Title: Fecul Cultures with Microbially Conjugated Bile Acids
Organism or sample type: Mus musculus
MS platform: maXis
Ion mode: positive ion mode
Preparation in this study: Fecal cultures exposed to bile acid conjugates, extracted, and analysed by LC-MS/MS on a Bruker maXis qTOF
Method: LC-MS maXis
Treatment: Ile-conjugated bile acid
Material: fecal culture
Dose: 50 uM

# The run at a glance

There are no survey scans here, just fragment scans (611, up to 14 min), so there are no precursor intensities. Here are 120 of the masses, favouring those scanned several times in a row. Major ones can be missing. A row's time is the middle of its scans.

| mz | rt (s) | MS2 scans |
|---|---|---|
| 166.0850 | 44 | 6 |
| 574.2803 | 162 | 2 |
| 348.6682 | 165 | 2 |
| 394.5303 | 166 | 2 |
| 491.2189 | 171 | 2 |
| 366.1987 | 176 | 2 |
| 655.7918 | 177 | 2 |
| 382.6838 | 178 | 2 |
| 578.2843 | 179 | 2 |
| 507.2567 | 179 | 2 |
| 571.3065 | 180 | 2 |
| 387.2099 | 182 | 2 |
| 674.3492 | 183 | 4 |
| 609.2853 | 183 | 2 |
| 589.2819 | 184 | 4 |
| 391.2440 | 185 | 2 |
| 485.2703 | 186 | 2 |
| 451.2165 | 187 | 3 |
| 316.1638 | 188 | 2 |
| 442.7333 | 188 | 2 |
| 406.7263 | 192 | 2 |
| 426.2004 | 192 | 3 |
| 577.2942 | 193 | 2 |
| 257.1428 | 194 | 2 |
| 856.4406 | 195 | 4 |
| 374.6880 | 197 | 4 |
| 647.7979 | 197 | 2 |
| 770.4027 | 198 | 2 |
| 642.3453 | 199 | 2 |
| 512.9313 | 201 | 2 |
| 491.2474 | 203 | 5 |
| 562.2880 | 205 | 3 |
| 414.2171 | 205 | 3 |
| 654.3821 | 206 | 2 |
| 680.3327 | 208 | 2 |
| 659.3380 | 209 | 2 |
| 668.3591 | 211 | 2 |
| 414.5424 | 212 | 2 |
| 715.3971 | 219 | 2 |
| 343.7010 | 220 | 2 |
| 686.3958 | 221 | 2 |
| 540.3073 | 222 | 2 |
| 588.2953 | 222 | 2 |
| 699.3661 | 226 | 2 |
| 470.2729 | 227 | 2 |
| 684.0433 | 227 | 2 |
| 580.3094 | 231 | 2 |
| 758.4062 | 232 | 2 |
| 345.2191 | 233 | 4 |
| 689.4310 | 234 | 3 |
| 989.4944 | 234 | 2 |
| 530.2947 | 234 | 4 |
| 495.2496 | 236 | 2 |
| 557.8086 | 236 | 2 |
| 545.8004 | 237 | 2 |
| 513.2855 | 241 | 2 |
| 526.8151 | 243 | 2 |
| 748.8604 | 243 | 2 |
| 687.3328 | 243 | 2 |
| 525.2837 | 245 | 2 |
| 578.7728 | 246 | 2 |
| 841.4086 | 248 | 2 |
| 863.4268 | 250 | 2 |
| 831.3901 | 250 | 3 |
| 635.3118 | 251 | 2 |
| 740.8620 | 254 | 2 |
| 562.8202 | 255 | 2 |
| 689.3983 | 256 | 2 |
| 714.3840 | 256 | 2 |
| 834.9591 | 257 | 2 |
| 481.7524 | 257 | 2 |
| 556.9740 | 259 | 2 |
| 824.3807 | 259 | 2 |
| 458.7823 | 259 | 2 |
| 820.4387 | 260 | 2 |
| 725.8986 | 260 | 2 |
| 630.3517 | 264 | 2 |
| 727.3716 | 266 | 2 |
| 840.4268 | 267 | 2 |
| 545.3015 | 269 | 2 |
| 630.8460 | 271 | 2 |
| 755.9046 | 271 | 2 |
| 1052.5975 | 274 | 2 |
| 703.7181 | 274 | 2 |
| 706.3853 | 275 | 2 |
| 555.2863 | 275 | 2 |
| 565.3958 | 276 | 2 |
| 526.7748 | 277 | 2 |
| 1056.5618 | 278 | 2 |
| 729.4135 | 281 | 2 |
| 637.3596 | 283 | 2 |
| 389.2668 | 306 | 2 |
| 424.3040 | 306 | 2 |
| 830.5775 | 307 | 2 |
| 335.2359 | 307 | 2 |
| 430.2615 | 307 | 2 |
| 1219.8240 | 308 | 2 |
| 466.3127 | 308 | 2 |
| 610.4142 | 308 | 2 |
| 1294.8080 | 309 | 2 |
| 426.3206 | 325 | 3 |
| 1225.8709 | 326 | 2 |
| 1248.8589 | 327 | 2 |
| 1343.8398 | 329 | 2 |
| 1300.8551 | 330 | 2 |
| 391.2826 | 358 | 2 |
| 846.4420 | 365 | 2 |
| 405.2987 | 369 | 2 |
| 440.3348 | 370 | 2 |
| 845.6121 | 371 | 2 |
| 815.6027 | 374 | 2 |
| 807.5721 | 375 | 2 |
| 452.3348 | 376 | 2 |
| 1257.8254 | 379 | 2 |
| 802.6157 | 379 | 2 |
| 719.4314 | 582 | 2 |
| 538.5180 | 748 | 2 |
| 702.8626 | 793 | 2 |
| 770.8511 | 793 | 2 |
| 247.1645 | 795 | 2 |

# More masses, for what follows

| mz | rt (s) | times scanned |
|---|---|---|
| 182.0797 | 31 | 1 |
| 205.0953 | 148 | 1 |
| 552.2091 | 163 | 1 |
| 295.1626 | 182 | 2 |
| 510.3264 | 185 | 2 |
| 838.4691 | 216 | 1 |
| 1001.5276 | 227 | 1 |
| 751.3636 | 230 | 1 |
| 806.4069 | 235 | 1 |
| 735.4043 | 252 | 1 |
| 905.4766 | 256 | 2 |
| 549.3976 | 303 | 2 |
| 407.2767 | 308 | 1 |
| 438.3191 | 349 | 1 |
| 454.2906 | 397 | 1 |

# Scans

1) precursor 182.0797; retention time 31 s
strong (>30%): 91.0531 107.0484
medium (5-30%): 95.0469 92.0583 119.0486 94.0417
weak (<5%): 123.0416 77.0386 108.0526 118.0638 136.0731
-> Neutral formula C9H11NO3 ([M+H]+); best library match Tyrosine, SMILES Oc1ccc(CC(N)C(=O)O)cc1. Compound class: Organic acids and derivatives > Carboxylic acids and derivatives.
Assigned peaks:
77.0386: C6H5+ phenyl
91.0531: C7H7+ benzyl/tropylium
95.0469: C6H7O+ (*c1ccc(O)cc1)
107.0484: C7H7O+ hydroxybenzyl
118.0638: C8H8N+
119.0486: C8H7O+
123.0416: C7H7O2+
136.0731: C8H10NO+ tyrosine immonium

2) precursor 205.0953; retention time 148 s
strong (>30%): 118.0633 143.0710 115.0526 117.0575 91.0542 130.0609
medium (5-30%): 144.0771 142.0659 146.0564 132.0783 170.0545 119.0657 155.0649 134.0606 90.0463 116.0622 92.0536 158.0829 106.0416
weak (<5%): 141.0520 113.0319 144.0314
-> [M+H]+, C11H12N2O2, O=C(O)C(N)Cc1c[nH]c2ccccc12, Tryptophan [level 2]. Compound class: Organoheterocyclic compounds / Indoles and derivatives.
Assigned peaks:
91.0542: C7H7+
115.0526: C9H7+
118.0633: C8H8N+ (*c1c[nH]c2ccccc12)
132.0783: C9H10N+ (*Cc1c[nH]c2ccccc12)
134.0606: C8H8NO+
142.0659: C10H8N+

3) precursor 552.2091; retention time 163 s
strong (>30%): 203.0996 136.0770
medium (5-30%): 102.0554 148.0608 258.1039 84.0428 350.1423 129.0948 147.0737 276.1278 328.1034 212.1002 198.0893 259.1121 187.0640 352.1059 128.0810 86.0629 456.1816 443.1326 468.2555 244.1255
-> [M+H]+ of C24H33N5O8S; best candidate, uncertain: O=C(O)CN1CCN(CC(=O)O)CCN(CC(=O)O)C(Cc2ccc(N=C=S)cc2)CN(CC(=O)O)CC1. Estimated probability 0.54.
Ranked candidates for C24H33N5O8S [M+H]+:
O=C(O)CN1CCN(CC(=O)O)CCN(CC(=O)O)C(Cc2ccc(N=C=S)cc2)CN(CC(=O)O)CC1: 0.54
other: 0.46
Assigned peaks:
84.0428: C4H6NO+
102.0554: C4H8NO2+
128.0810: C5H10N3O+
136.0770: C5H14NOS+
212.1002: C9H14N3O3+
443.1326: C21H23N4O5S+

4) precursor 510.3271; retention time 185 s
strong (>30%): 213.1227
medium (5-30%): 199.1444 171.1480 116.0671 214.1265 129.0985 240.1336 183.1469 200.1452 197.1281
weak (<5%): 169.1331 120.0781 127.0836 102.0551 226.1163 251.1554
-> Likely CC(C)C(N)C(=O)NC(C(=O)NC(C(=O)N1CCCC1C(=O)N1CCCC1C(=O)O)C(C)C)C(C)C or a close isomer (C25H43N5O6, [M+H]+). Estimated probability 0.74. Class: Polypeptides.
Assigned peaks:
102.0551: C4H8NO2+
120.0781: C8H10N+
169.1331: C9H17N2O+
171.1480: C9H19N2O+
183.1469: C10H19N2O+
197.1281: C10H17N2O2+
213.1227: C10H17N2O3+
240.1336: C11H18N3O3+

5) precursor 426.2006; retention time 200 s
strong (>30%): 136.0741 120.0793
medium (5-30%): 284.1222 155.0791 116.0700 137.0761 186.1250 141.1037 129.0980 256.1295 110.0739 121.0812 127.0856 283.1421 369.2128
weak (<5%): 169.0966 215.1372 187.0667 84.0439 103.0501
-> [M+H]+ of C23H27N3O5; a weak lead is Phe-Tyr-Pro, NC(Cc1ccccc1)C(=O)NC(Cc1ccc(O)cc1)C(=O)N1CCCC1C(=O)O or something close to it. Estimated probability 0.61. Class: Carboxylic acids and derivatives.
Assigned peaks:
116.0700: C5H10NO2+
120.0793: C8H10N+
127.0856: C6H11N2O+
136.0741: C8H10NO+
155.0791: C7H11N2O2+
169.0966: C8H13N2O2+
186.1250: C13H16N+
215.1372: C10H19N2O3+
283.1421: C17H19N2O2+
284.1222: C12H18N3O5+

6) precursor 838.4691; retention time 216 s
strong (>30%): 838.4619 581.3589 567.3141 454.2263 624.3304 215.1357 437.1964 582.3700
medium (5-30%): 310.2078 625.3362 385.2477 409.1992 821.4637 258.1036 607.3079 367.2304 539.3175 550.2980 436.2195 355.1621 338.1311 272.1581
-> [M+H]+ of C38H63N9O12; a weak lead is CC(C)CC(NC(=O)C(NC(=O)C1CCCN1C(=O)C(CCC(=O)O)NC(=O)C(N)CCC(N)=O)C(C)C)C(=O)NCC(=O)N1CCCC1C(=O)NC(C(=O)O)C(C)C or something close to it. Estimated probability 0.51.
Ranked candidates for C38H63N9O12 [M+H]+:
CC(C)CC(NC(=O)C(NC(=O)C1CCCN1C(=O)C(CCC(=O)O)NC(=O)C(N)CCC(N)=O)C(C)C)C(=O)NCC(=O)N1CCCC1C(=O)NC(C(=O)O)C(C)C: 0.30
other: 0.70

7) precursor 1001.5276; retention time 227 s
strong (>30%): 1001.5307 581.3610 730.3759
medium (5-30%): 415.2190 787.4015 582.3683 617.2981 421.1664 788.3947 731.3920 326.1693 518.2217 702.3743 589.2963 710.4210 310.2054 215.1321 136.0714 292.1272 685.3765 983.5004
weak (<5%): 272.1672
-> [M+H]+ of C47H72N10O14; a weak lead is CC(C)CC(NC(=O)C(NC(=O)C1CCCN1C(=O)C(CCC(=O)O)NC(=O)C(CCC(N)=O)NC(=O)C(N)Cc1ccc(O)cc1)C(C)C)C(=O)NCC(=O)N1CCCC1C(=O)NC(C(=O)O)C(C)C or something close to it. This scan alone may not settle the call. Estimated probability 0.50.
Ranked candidates for C47H72N10O14 [M+H]+:
CC(C)CC(NC(=O)C(NC(=O)C1CCCN1C(=O)C(CCC(=O)O)NC(=O)C(CCC(N)=O)NC(=O)C(N)Cc1ccc(O)cc1)C(C)C)C(=O)NCC(=O)N1CCCC1C(=O)NC(C(=O)O)C(C)C: 0.31
other: 0.69
Assigned peaks:
136.0714: C3H10N3O3+
1001.5307: precursor

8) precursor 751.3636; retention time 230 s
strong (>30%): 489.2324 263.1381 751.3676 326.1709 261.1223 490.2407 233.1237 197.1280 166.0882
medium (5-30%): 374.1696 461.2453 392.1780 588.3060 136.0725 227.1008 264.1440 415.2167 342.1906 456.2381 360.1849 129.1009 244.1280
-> Likely CC(C)C(NC(=O)C1CCCN1C(=O)C(N)Cc1ccc(O)cc1)C(=O)NC(CCC(=O)O)C(=O)N1CCCC1C(=O)NC(Cc1ccccc1)C(=O)O or a close isomer (C38H50N6O10, [M+H]+). Estimated probability 0.72.
Assigned peaks:
129.1009: C6H13N2O+
197.1280: C10H17N2O2+
233.1237: C8H17N4O4+
244.1280: C10H18N3O4+
261.1223: C14H17N2O3+
751.3676: precursor

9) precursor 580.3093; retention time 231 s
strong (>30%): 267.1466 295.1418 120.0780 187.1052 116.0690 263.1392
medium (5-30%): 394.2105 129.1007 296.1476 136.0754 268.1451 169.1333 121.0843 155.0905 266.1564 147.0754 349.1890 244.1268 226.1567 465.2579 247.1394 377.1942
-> Likely CC(NC(=O)C(NC(=O)C(Cc1ccccc1)NC(=O)C(N)Cc1ccccc1)C(C)C)C(=O)N1CCCC1C(=O)O or a close isomer (C31H41N5O6, [M+H]+). Estimated probability 0.76. Class: Polypeptides.
Assigned peaks:
116.0690: C5H10NO2+
129.1007: C6H13N2O+
136.0754: C8H10NO+
147.0754: C5H11N2O3+
155.0905: C6H11N4O+
169.1333: C9H17N2O+
187.1052: C8H15N2O3+
226.1567: C16H20N+
244.1268: C10H18N3O4+
267.1466: C17H19N2O+
295.1418: C18H19N2O2+
349.1890: C22H25N2O2+

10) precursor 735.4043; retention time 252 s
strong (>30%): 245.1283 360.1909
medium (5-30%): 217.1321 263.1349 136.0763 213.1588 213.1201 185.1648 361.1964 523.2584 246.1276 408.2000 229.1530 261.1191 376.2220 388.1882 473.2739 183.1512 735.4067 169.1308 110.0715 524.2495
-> [M+H]+ of C39H54N6O8; a weak lead is CC(C)CC(N)C(=O)NC(C(=O)NC(Cc1ccc(O)cc1)C(=O)N1CCCC1C(=O)NC(Cc1ccccc1)C(=O)N1CCCC1C(=O)O)C(C)C or something close to it. Estimated probability 0.52. Class: Polypeptides.
Ranked candidates for C39H54N6O8 [M+H]+:
CC(C)CC(N)C(=O)NC(C(=O)NC(Cc1ccc(O)cc1)C(=O)N1CCCC1C(=O)NC(Cc1ccccc1)C(=O)N1CCCC1C(=O)O)C(C)C: 0.38
CCC(C)C(NC(=O)C(N)C(C)C)C(=O)NC(Cc1ccc(O)cc1)C(=O)N1CCCC1C(=O)NC(Cc1ccccc1)C(=O)N1CCCC1C(=O)O (in silico): 0.03
other: 0.59
Assigned peaks:
110.0715: C5H8N3+
136.0763: C8H10NO+
185.1648: C10H21N2O+
213.1588: C11H21N2O2+
217.1321: C13H17N2O+
229.1530: C11H21N2O3+
246.1276: C18H16N+
388.1882: C25H26NO3+
523.2584: C27H35N6O5+
524.2495: C27H34N5O6+
735.4067: precursor

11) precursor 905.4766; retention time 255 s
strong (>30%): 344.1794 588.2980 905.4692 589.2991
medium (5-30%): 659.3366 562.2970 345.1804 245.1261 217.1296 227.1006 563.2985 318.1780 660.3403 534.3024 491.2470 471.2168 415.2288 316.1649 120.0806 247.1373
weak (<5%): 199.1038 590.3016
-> [M+H]+ of C46H64N8O11; a weak lead is CC(NC(=O)C(NC(=O)C(N)Cc1ccccc1)C(C)C)C(=O)N1CCCC1C(=O)NC(Cc1ccccc1)C(=O)N1CCCC1C(=O)NC(CCC(=O)O)C(=O)NC(C(=O)O)C(C)C or something close to it. Estimated probability 0.65. Class: Carboxylic acids and derivatives.
Assigned peaks:
120.0806: C8H10N+
905.4692: precursor

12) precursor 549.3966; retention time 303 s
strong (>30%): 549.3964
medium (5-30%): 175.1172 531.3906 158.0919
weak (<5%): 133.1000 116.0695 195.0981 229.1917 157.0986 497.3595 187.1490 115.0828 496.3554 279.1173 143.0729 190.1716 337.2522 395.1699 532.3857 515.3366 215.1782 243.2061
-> Likely Arg-UDCA, CC(CCC(=O)NC(CCCNC(=N)N)C(=O)O)C1CCC2C3C(O)CC4CC(O)CCC4(C)C3CCC12C or a close isomer (C30H52N4O5, [M+H]+). Estimated probability 0.84. Class: Steroids and steroid derivatives.
Ranked candidates for C30H52N4O5 [M+H]+:
Arg-UDCA, CC(CCC(=O)NC(CCCNC(=N)N)C(=O)O)C1CCC2C3C(O)CC4CC(O)CCC4(C)C3CCC12C: 0.26
Arg-DCA, CC(CCC(=O)NC(CCCNC(=N)N)C(=O)O)C1CCC2C3CCC4CC(O)CCC4(C)C3CC(O)C12C: 0.17
other: 0.57
Assigned peaks:
116.0695: C5H10NO2+
133.1000: C10H13+
157.0986: C12H13+
158.0919: C6H12N3O2+
175.1172: C6H15N4O2+
215.1782: C16H23+
531.3906: C30H51N4O4+
549.3964: precursor

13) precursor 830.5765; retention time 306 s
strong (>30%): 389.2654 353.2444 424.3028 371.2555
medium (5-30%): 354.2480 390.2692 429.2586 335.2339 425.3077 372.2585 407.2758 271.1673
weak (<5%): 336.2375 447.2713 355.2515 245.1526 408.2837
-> Likely 3-alpha-7-beta-12-keto, CC(CCC(=O)O)C1CCC2C3C(O)CC4CC(O)CCC4(C)C3CC(=O)C12C (C24H38O5, [2M+NH4]+). Estimated probability 0.71. Class: Steroids and steroid derivatives. Another ion of the same compound would help confirm this.
Assigned peaks:
271.1673: C18H23O2+
335.2339: C24H31O+
353.2444: C24H33O2+
371.2555: C24H35O3+
389.2654: C24H37O4+
407.2758: C24H39O5+
424.3028: C24H42NO5+
447.2713: C26H39O6+

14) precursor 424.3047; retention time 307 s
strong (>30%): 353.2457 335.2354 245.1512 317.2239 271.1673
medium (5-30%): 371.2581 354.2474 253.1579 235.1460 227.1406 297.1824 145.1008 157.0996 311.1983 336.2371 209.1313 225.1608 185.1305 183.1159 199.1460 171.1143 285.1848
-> Appears at about the same time as scan 13, and together they fit one molecule, C24H38O5, as [2M+NH4]+ there and [M+NH4]+ here. Without that clue: [M+NH4]+ of C24H38O5; best candidate, uncertain: 7-Ketodeoxycholic acid, CC(CCC(=O)O)C1CCC2C3C(=O)CC4CC(O)CCC4(C)C3CC(O)C12C. Estimated probability 0.65. Class: Steroids and steroid derivatives.
Ranked candidates for C24H38O5 [M+NH4]+:
7-Ketodeoxycholic acid, CC(CCC(=O)O)C1CCC2C3C(=O)CC4CC(O)CCC4(C)C3CC(O)C12C: 0.65
other: 0.35
Assigned peaks:
145.1008: C11H13+
157.0996: C12H13+
171.1143: C13H15+
183.1159: C14H15+
185.1305: C14H17+
199.1460: C15H19+
209.1313: C16H17+
225.1608: C17H21+
227.1406: C16H19O+
311.1983: C21H27O2+
335.2354: C24H31O+
353.2457: C24H33O2+
371.2581: C24H35O3+

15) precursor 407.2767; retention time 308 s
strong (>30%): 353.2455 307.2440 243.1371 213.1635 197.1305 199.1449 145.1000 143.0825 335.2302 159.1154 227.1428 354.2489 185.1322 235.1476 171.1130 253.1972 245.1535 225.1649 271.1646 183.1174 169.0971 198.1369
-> Elutes with scan 13, and the two masses fit one molecule, C24H38O5, as [2M+NH4]+ there and [M+H]+ here. C24H38O5, [M+H]+: 3-alpha-7-beta-12-keto or an isomer (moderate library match). CC(CCC(=O)O)C1CCC2C3C(O)CC4CC(O)CCC4(C)C3CC(=O)C12C.
Assigned peaks:
145.1000: C11H13+
159.1154: C12H15+
183.1174: C14H15+
185.1322: C14H17+
197.1305: C15H17+
199.1449: C15H19+
213.1635: C16H21+
245.1535: C16H21O2+
307.2440: C16H35O5+
353.2455: C24H33O2+

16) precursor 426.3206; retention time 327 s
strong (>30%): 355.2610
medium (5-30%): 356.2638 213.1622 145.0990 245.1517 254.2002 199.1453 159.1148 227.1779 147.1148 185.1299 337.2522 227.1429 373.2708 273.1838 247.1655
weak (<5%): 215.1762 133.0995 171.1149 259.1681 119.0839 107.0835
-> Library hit: cholic acid; C24H40O5; [M+NH4]+; CC(CCC(=O)O)C1CCC2C3C(O)CC4CC(O)CCC4(C)C3CC(O)C12C.
Assigned peaks:
107.0835: C8H11+
119.0839: C9H11+
133.0995: C10H13+
145.0990: C11H13+
147.1148: C11H15+
159.1148: C12H15+
171.1149: C13H15+
185.1299: C14H17+
199.1453: C15H19+
213.1622: C16H21+
215.1762: C16H23+
227.1429: C16H19O+
227.1779: C17H23+
337.2522: C24H33O+
355.2610: C24H35O2+

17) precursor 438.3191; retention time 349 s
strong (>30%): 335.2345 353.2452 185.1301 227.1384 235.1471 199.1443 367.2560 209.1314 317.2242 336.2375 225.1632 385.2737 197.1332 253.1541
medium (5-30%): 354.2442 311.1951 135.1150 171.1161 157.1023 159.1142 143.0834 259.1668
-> [M+NH4]+ of C25H40O5; best candidate, uncertain: COC(=O)CCC(C)C1CCC2C3C(=O)CC4CC(O)CCC4(C)C3CC(O)C12C. Estimated probability 0.52. Class: Steroids and steroid derivatives.
Ranked candidates for C25H40O5 [M+NH4]+:
COC(=O)CCC(C)C1CCC2C3C(=O)CC4CC(O)CCC4(C)C3CC(O)C12C: 0.52
other: 0.48
Assigned peaks:
135.1150: C10H15+
143.0834: C11H11+
159.1142: C12H15+
171.1161: C13H15+
185.1301: C14H17+
197.1332: C15H17+
209.1314: C16H17+
225.1632: C17H21+
235.1471: C18H19+
335.2345: C24H31O+
353.2452: C24H33O2+
385.2737: C25H37O3+

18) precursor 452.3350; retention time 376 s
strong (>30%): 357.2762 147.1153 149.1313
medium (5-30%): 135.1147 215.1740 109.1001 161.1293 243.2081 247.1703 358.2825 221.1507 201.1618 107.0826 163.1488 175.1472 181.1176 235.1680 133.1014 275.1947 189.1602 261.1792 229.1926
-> [M+NH4]+ of C26H42O5; a weak lead is CC(=O)OC1CCC2(C)C(CCC3C2CC(O)C2(C)C(C(C)CCC(=O)O)CCC32)C1 or something close to it. Estimated probability 0.52. Class: Steroids and steroid derivatives.
Ranked candidates for C26H42O5 [M+NH4]+:
CC(=O)OC1CCC2(C)C(CCC3C2CC(O)C2(C)C(C(C)CCC(=O)O)CCC32)C1: 0.30
CC(=O)OC1CC2C(CCC3CC(O)CCC32C)C2CCC(C(C)CCC(=O)O)C12C: 0.13
CC(=O)OC1CCC2(C)C(C1)CC(O)C1C2CCC2(C)C(C(C)CCC(=O)O)CCC12: 0.10
CC(=O)OC1CC2CC(O)CCC2(C)C2CCC3(C)C(C(C)CCC(=O)O)CCC3C12: 0.05
CC(=O)OC1CCC2(C)C3CCC4(C)C(C(C)CCC(=O)O)CCC4C3CCC2(O)C1: 0.05
other: 0.37
Assigned peaks:
109.1001: C8H13+
133.1014: C10H13+
135.1147: C10H15+
147.1153: C11H15+
149.1313: C11H17+
175.1472: C13H19+
189.1602: C14H21+
201.1618: C15H21+
221.1507: C14H21O2+
229.1926: C17H25+
235.1680: C15H23O2+
243.2081: C18H27+
357.2762: C24H37O2+

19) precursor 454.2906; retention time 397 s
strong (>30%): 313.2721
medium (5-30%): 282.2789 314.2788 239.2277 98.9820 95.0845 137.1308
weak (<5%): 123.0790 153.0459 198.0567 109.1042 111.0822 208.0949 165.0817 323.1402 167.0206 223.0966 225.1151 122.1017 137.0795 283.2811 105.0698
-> [M+H]+ of LPE 16:0, C21H44NO7P (rule-based lipid annotation).
Assigned peaks:
95.0845: C7H11+
98.9820: H4O4P+
123.0790: C8H11O+
137.1308: C10H17+
208.0949: C11H14NO3+
223.0966: C12H15O4+
282.2789: C18H36NO+
313.2721: C19H37O3+

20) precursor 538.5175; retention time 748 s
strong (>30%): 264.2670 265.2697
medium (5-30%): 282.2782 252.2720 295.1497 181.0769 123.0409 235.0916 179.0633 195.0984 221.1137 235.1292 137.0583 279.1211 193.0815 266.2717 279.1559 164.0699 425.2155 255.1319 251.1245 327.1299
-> Cer 18:1;O2/16:0, C34H67NO3, [M+H]+; ceramide by its class-specific fragments. Double-bond positions are not determined.
Assigned peaks:
137.0583: C8H9O2+
264.2670: C18H34N+
282.2782: C18H36NO+

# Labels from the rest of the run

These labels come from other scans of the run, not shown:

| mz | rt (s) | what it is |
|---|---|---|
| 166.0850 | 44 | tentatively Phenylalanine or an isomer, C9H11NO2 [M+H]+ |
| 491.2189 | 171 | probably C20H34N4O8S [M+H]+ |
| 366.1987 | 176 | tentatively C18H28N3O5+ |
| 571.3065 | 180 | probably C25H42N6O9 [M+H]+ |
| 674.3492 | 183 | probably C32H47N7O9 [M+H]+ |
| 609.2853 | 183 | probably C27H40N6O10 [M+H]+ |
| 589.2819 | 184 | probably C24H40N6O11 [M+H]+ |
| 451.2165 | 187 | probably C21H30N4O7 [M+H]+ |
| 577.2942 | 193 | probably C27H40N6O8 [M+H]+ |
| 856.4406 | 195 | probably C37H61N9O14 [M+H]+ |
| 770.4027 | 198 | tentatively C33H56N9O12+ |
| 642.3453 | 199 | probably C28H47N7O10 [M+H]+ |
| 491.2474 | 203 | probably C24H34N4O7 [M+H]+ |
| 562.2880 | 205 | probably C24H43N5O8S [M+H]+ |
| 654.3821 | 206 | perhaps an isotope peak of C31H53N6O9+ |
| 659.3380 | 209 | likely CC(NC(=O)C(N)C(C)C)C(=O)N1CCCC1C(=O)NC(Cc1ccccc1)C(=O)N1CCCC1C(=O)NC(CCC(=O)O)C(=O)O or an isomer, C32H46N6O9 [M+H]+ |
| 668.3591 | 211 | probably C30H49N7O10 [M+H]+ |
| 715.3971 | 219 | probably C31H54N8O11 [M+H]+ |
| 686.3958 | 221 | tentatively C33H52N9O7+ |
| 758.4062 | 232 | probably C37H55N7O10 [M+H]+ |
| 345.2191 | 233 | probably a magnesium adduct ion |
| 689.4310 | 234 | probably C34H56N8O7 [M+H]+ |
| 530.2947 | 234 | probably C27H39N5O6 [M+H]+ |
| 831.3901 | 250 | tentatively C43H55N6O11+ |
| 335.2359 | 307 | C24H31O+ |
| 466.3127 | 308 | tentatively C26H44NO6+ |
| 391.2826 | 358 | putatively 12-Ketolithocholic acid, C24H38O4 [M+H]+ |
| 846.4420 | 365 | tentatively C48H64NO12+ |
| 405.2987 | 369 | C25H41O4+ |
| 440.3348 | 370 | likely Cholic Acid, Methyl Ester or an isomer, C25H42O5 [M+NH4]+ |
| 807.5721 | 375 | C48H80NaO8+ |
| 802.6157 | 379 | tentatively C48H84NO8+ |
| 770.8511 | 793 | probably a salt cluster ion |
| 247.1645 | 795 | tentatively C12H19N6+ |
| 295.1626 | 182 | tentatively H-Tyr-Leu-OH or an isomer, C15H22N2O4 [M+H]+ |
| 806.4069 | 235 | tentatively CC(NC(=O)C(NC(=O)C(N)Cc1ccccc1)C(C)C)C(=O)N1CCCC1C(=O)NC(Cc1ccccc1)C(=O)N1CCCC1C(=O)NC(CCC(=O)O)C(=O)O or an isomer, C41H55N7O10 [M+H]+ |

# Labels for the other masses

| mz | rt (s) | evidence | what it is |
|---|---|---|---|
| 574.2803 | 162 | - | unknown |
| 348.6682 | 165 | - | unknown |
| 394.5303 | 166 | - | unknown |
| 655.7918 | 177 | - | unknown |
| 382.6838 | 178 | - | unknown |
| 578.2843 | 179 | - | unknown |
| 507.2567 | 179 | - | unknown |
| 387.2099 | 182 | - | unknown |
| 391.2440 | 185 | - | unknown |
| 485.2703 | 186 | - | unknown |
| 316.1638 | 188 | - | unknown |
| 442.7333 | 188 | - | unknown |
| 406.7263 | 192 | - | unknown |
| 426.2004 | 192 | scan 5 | tentatively Phe-Tyr-Pro or an isomer, C23H27N3O5 [M+H]+ |
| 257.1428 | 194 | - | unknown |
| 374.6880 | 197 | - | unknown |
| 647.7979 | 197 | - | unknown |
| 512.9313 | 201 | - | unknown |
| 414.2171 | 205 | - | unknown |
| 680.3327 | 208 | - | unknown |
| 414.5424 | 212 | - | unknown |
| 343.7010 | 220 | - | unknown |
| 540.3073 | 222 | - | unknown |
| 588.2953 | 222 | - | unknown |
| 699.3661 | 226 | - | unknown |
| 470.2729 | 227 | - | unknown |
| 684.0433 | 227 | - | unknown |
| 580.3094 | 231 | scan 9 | likely CC(NC(=O)C(NC(=O)C(Cc1ccccc1)NC(=O)C(N)Cc1ccccc1)C(C)C)C(=O)N1CCCC1C(=O)O or an isomer, C31H41N5O6 [M+H]+ |
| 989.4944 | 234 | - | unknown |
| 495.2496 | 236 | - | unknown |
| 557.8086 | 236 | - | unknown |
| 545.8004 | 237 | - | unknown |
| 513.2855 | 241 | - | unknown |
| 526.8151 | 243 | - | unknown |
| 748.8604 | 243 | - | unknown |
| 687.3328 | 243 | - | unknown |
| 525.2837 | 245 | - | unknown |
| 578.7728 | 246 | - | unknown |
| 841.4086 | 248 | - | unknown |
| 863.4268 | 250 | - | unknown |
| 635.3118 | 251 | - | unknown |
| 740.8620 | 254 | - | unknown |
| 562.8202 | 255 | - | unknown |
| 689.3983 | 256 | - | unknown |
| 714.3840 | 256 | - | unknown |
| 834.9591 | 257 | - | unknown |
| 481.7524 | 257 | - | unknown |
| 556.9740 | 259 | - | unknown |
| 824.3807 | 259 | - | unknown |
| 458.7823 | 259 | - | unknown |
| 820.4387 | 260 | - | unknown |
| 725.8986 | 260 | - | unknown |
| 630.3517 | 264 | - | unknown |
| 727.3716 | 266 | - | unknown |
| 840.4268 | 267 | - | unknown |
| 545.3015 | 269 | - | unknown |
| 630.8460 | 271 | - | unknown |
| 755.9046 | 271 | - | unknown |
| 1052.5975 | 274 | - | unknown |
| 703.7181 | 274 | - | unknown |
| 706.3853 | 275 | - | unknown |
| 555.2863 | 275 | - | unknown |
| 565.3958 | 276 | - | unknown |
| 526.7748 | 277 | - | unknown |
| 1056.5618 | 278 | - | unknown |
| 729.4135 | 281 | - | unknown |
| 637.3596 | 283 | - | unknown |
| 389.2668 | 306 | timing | probably [M+H-H2O]+ of the molecule that gives 830.5775 (likely 3-alpha-7-beta-12-keto) |
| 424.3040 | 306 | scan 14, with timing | tentatively 7-Ketodeoxycholic acid, C24H38O5 [M+NH4]+, though it may just be [M+NH4]+ of the molecule that gives 830.5775 (likely 3-alpha-7-beta-12-keto) |
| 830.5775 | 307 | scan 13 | likely 3-alpha-7-beta-12-keto, C24H38O5 [2M+NH4]+ |
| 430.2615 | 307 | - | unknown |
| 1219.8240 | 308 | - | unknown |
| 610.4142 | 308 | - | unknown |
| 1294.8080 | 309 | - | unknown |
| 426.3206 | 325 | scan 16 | putatively cholic acid, C24H40O5 [M+NH4]+ |
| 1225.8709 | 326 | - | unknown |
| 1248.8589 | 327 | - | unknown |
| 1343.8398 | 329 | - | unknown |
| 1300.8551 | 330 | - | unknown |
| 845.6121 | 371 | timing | probably [2M+H]+ of the molecule that gives 440.3348 (likely Cholic Acid, Methyl Ester or an isomer) |
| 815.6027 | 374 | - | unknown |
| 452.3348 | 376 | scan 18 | tentatively CC(=O)OC1CCC2(C)C(CCC3C2CC(O)C2(C)C(C(C)CCC(=O)O)CCC32)C1 or an isomer, C26H42O5 [M+NH4]+ |
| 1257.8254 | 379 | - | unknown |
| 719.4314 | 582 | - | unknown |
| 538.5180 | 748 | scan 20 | Cer 18:1;O2/16:0, C34H67NO3 [M+H]+ |
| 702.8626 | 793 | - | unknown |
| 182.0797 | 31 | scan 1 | putatively Tyrosine, C9H11NO3 [M+H]+ |
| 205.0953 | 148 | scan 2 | putatively Tryptophan, C11H12N2O2 [M+H]+ |
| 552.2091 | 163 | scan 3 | tentatively O=C(O)CN1CCN(CC(=O)O)CCN(CC(=O)O)C(Cc2ccc(N=C=S)cc2)CN(CC(=O)O)CC1, C24H33N5O8S [M+H]+ |
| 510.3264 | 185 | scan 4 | likely CC(C)C(N)C(=O)NC(C(=O)NC(C(=O)N1CCCC1C(=O)N1CCCC1C(=O)O)C(C)C)C(C)C or an isomer, C25H43N5O6 [M+H]+ |
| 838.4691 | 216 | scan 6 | tentatively CC(C)CC(NC(=O)C(NC(=O)C1CCCN1C(=O)C(CCC(=O)O)NC(=O)C(N)CCC(N)=O)C(C)C)C(=O)NCC(=O)N1CCCC1C(=O)NC(C(=O)O)C(C)C or an isomer, C38H63N9O12 [M+H]+ |
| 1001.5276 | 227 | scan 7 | tentatively CC(C)CC(NC(=O)C(NC(=O)C1CCCN1C(=O)C(CCC(=O)O)NC(=O)C(CCC(N)=O)NC(=O)C(N)Cc1ccc(O)cc1)C(C)C)C(=O)NCC(=O)N1CCCC1C(=O)NC(C(=O)O)C(C)C or an isomer, C47H72N10O14 [M+H]+ |
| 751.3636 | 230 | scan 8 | likely CC(C)C(NC(=O)C1CCCN1C(=O)C(N)Cc1ccc(O)cc1)C(=O)NC(CCC(=O)O)C(=O)N1CCCC1C(=O)NC(Cc1ccccc1)C(=O)O or an isomer, C38H50N6O10 [M+H]+ |
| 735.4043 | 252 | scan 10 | tentatively CC(C)CC(N)C(=O)NC(C(=O)NC(Cc1ccc(O)cc1)C(=O)N1CCCC1C(=O)NC(Cc1ccccc1)C(=O)N1CCCC1C(=O)O)C(C)C or an isomer, C39H54N6O8 [M+H]+ |
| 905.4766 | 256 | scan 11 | tentatively CC(NC(=O)C(NC(=O)C(N)Cc1ccccc1)C(C)C)C(=O)N1CCCC1C(=O)NC(Cc1ccccc1)C(=O)N1CCCC1C(=O)NC(CCC(=O)O)C(=O)NC(C(=O)O)C(C)C or an isomer, C46H64N8O11 [M+H]+ |
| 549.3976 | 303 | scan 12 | likely Arg-UDCA or an isomer, C30H52N4O5 [M+H]+ |
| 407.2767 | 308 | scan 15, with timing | probably [M+H]+ of the molecule that gives 830.5775 (likely 3-alpha-7-beta-12-keto) |
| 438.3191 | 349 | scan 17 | tentatively COC(=O)CCC(C)C1CCC2C3C(=O)CC4CC(O)CCC4(C)C3CC(O)C12C, C25H40O5 [M+NH4]+ |
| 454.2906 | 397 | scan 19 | LPE 16:0, C21H44NO7P [M+H]+ |

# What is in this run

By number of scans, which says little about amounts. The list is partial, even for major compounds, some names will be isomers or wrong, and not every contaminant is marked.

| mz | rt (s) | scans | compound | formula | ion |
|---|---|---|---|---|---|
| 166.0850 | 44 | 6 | tentatively Phenylalanine or an isomer | C9H11NO2 | [M+H]+ |
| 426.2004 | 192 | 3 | tentatively Phe-Tyr-Pro or an isomer | C23H27N3O5 | [M+H]+ |
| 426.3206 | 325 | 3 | putatively cholic acid | C24H40O5 | [M+NH4]+ |
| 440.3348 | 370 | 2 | likely Cholic Acid, Methyl Ester or an isomer | C25H42O5 | [M+NH4]+ |
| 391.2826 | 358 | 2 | putatively 12-Ketolithocholic acid | C24H38O4 | [M+H]+ |
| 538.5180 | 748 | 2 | Cer 18:1;O2/16:0 | C34H67NO3 | [M+H]+ |
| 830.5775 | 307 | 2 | likely 3-alpha-7-beta-12-keto | C24H38O5 | [2M+NH4]+ |
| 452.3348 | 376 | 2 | tentatively CC(=O)OC1CCC2(C)C(CCC3C2CC(O)C2(C)C(C(C)CCC(=O)O)CCC32)C1 or an isomer | C26H42O5 | [M+NH4]+ |
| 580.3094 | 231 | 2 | likely CC(NC(=O)C(NC(=O)C(Cc1ccccc1)NC(=O)C(N)Cc1ccccc1)C(C)C)C(=O)N1CCCC1C(=O)O or an isomer | C31H41N5O6 | [M+H]+ |
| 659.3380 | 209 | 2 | likely CC(NC(=O)C(N)C(C)C)C(=O)N1CCCC1C(=O)NC(Cc1ccccc1)C(=O)N1CCCC1C(=O)NC(CCC(=O)O)C(=O)O or an isomer | C32H46N6O9 | [M+H]+ |
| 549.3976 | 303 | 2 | likely Arg-UDCA or an isomer | C30H52N4O5 | [M+H]+ |
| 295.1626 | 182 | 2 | tentatively H-Tyr-Leu-OH or an isomer | C15H22N2O4 | [M+H]+ |
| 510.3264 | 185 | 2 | likely CC(C)C(N)C(=O)NC(C(=O)NC(C(=O)N1CCCC1C(=O)N1CCCC1C(=O)O)C(C)C)C(C)C or an isomer | C25H43N5O6 | [M+H]+ |
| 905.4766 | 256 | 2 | tentatively CC(NC(=O)C(NC(=O)C(N)Cc1ccccc1)C(C)C)C(=O)N1CCCC1C(=O)NC(Cc1ccccc1)C(=O)N1CCCC1C(=O)NC(CCC(=O)O)C(=O)NC(C(=O)O)C(C)C or an isomer | C46H64N8O11 | [M+H]+ |
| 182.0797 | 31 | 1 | putatively Tyrosine | C9H11NO3 | [M+H]+ |
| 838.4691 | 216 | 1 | tentatively CC(C)CC(NC(=O)C(NC(=O)C1CCCN1C(=O)C(CCC(=O)O)NC(=O)C(N)CCC(N)=O)C(C)C)C(=O)NCC(=O)N1CCCC1C(=O)NC(C(=O)O)C(C)C or an isomer | C38H63N9O12 | [M+H]+ |
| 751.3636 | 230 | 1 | likely CC(C)C(NC(=O)C1CCCN1C(=O)C(N)Cc1ccc(O)cc1)C(=O)NC(CCC(=O)O)C(=O)N1CCCC1C(=O)NC(Cc1ccccc1)C(=O)O or an isomer | C38H50N6O10 | [M+H]+ |
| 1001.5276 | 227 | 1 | tentatively CC(C)CC(NC(=O)C(NC(=O)C1CCCN1C(=O)C(CCC(=O)O)NC(=O)C(CCC(N)=O)NC(=O)C(N)Cc1ccc(O)cc1)C(C)C)C(=O)NCC(=O)N1CCCC1C(=O)NC(C(=O)O)C(C)C or an isomer | C47H72N10O14 | [M+H]+ |
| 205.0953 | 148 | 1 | putatively Tryptophan | C11H12N2O2 | [M+H]+ |
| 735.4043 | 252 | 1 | tentatively CC(C)CC(N)C(=O)NC(C(=O)NC(Cc1ccc(O)cc1)C(=O)N1CCCC1C(=O)NC(Cc1ccccc1)C(=O)N1CCCC1C(=O)O)C(C)C or an isomer | C39H54N6O8 | [M+H]+ |
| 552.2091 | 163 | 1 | tentatively O=C(O)CN1CCN(CC(=O)O)CCN(CC(=O)O)C(Cc2ccc(N=C=S)cc2)CN(CC(=O)O)CC1 | C24H33N5O8S | [M+H]+ |
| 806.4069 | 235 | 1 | tentatively CC(NC(=O)C(NC(=O)C(N)Cc1ccccc1)C(C)C)C(=O)N1CCCC1C(=O)NC(Cc1ccccc1)C(=O)N1CCCC1C(=O)NC(CCC(=O)O)C(=O)O or an isomer | C41H55N7O10 | [M+H]+ |
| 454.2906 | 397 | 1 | LPE 16:0 | C21H44NO7P | [M+H]+ |
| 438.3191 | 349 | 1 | tentatively COC(=O)CCC(C)C1CCC2C3C(=O)CC4CC(O)CCC4(C)C3CC(O)C12C | C25H40O5 | [M+NH4]+ |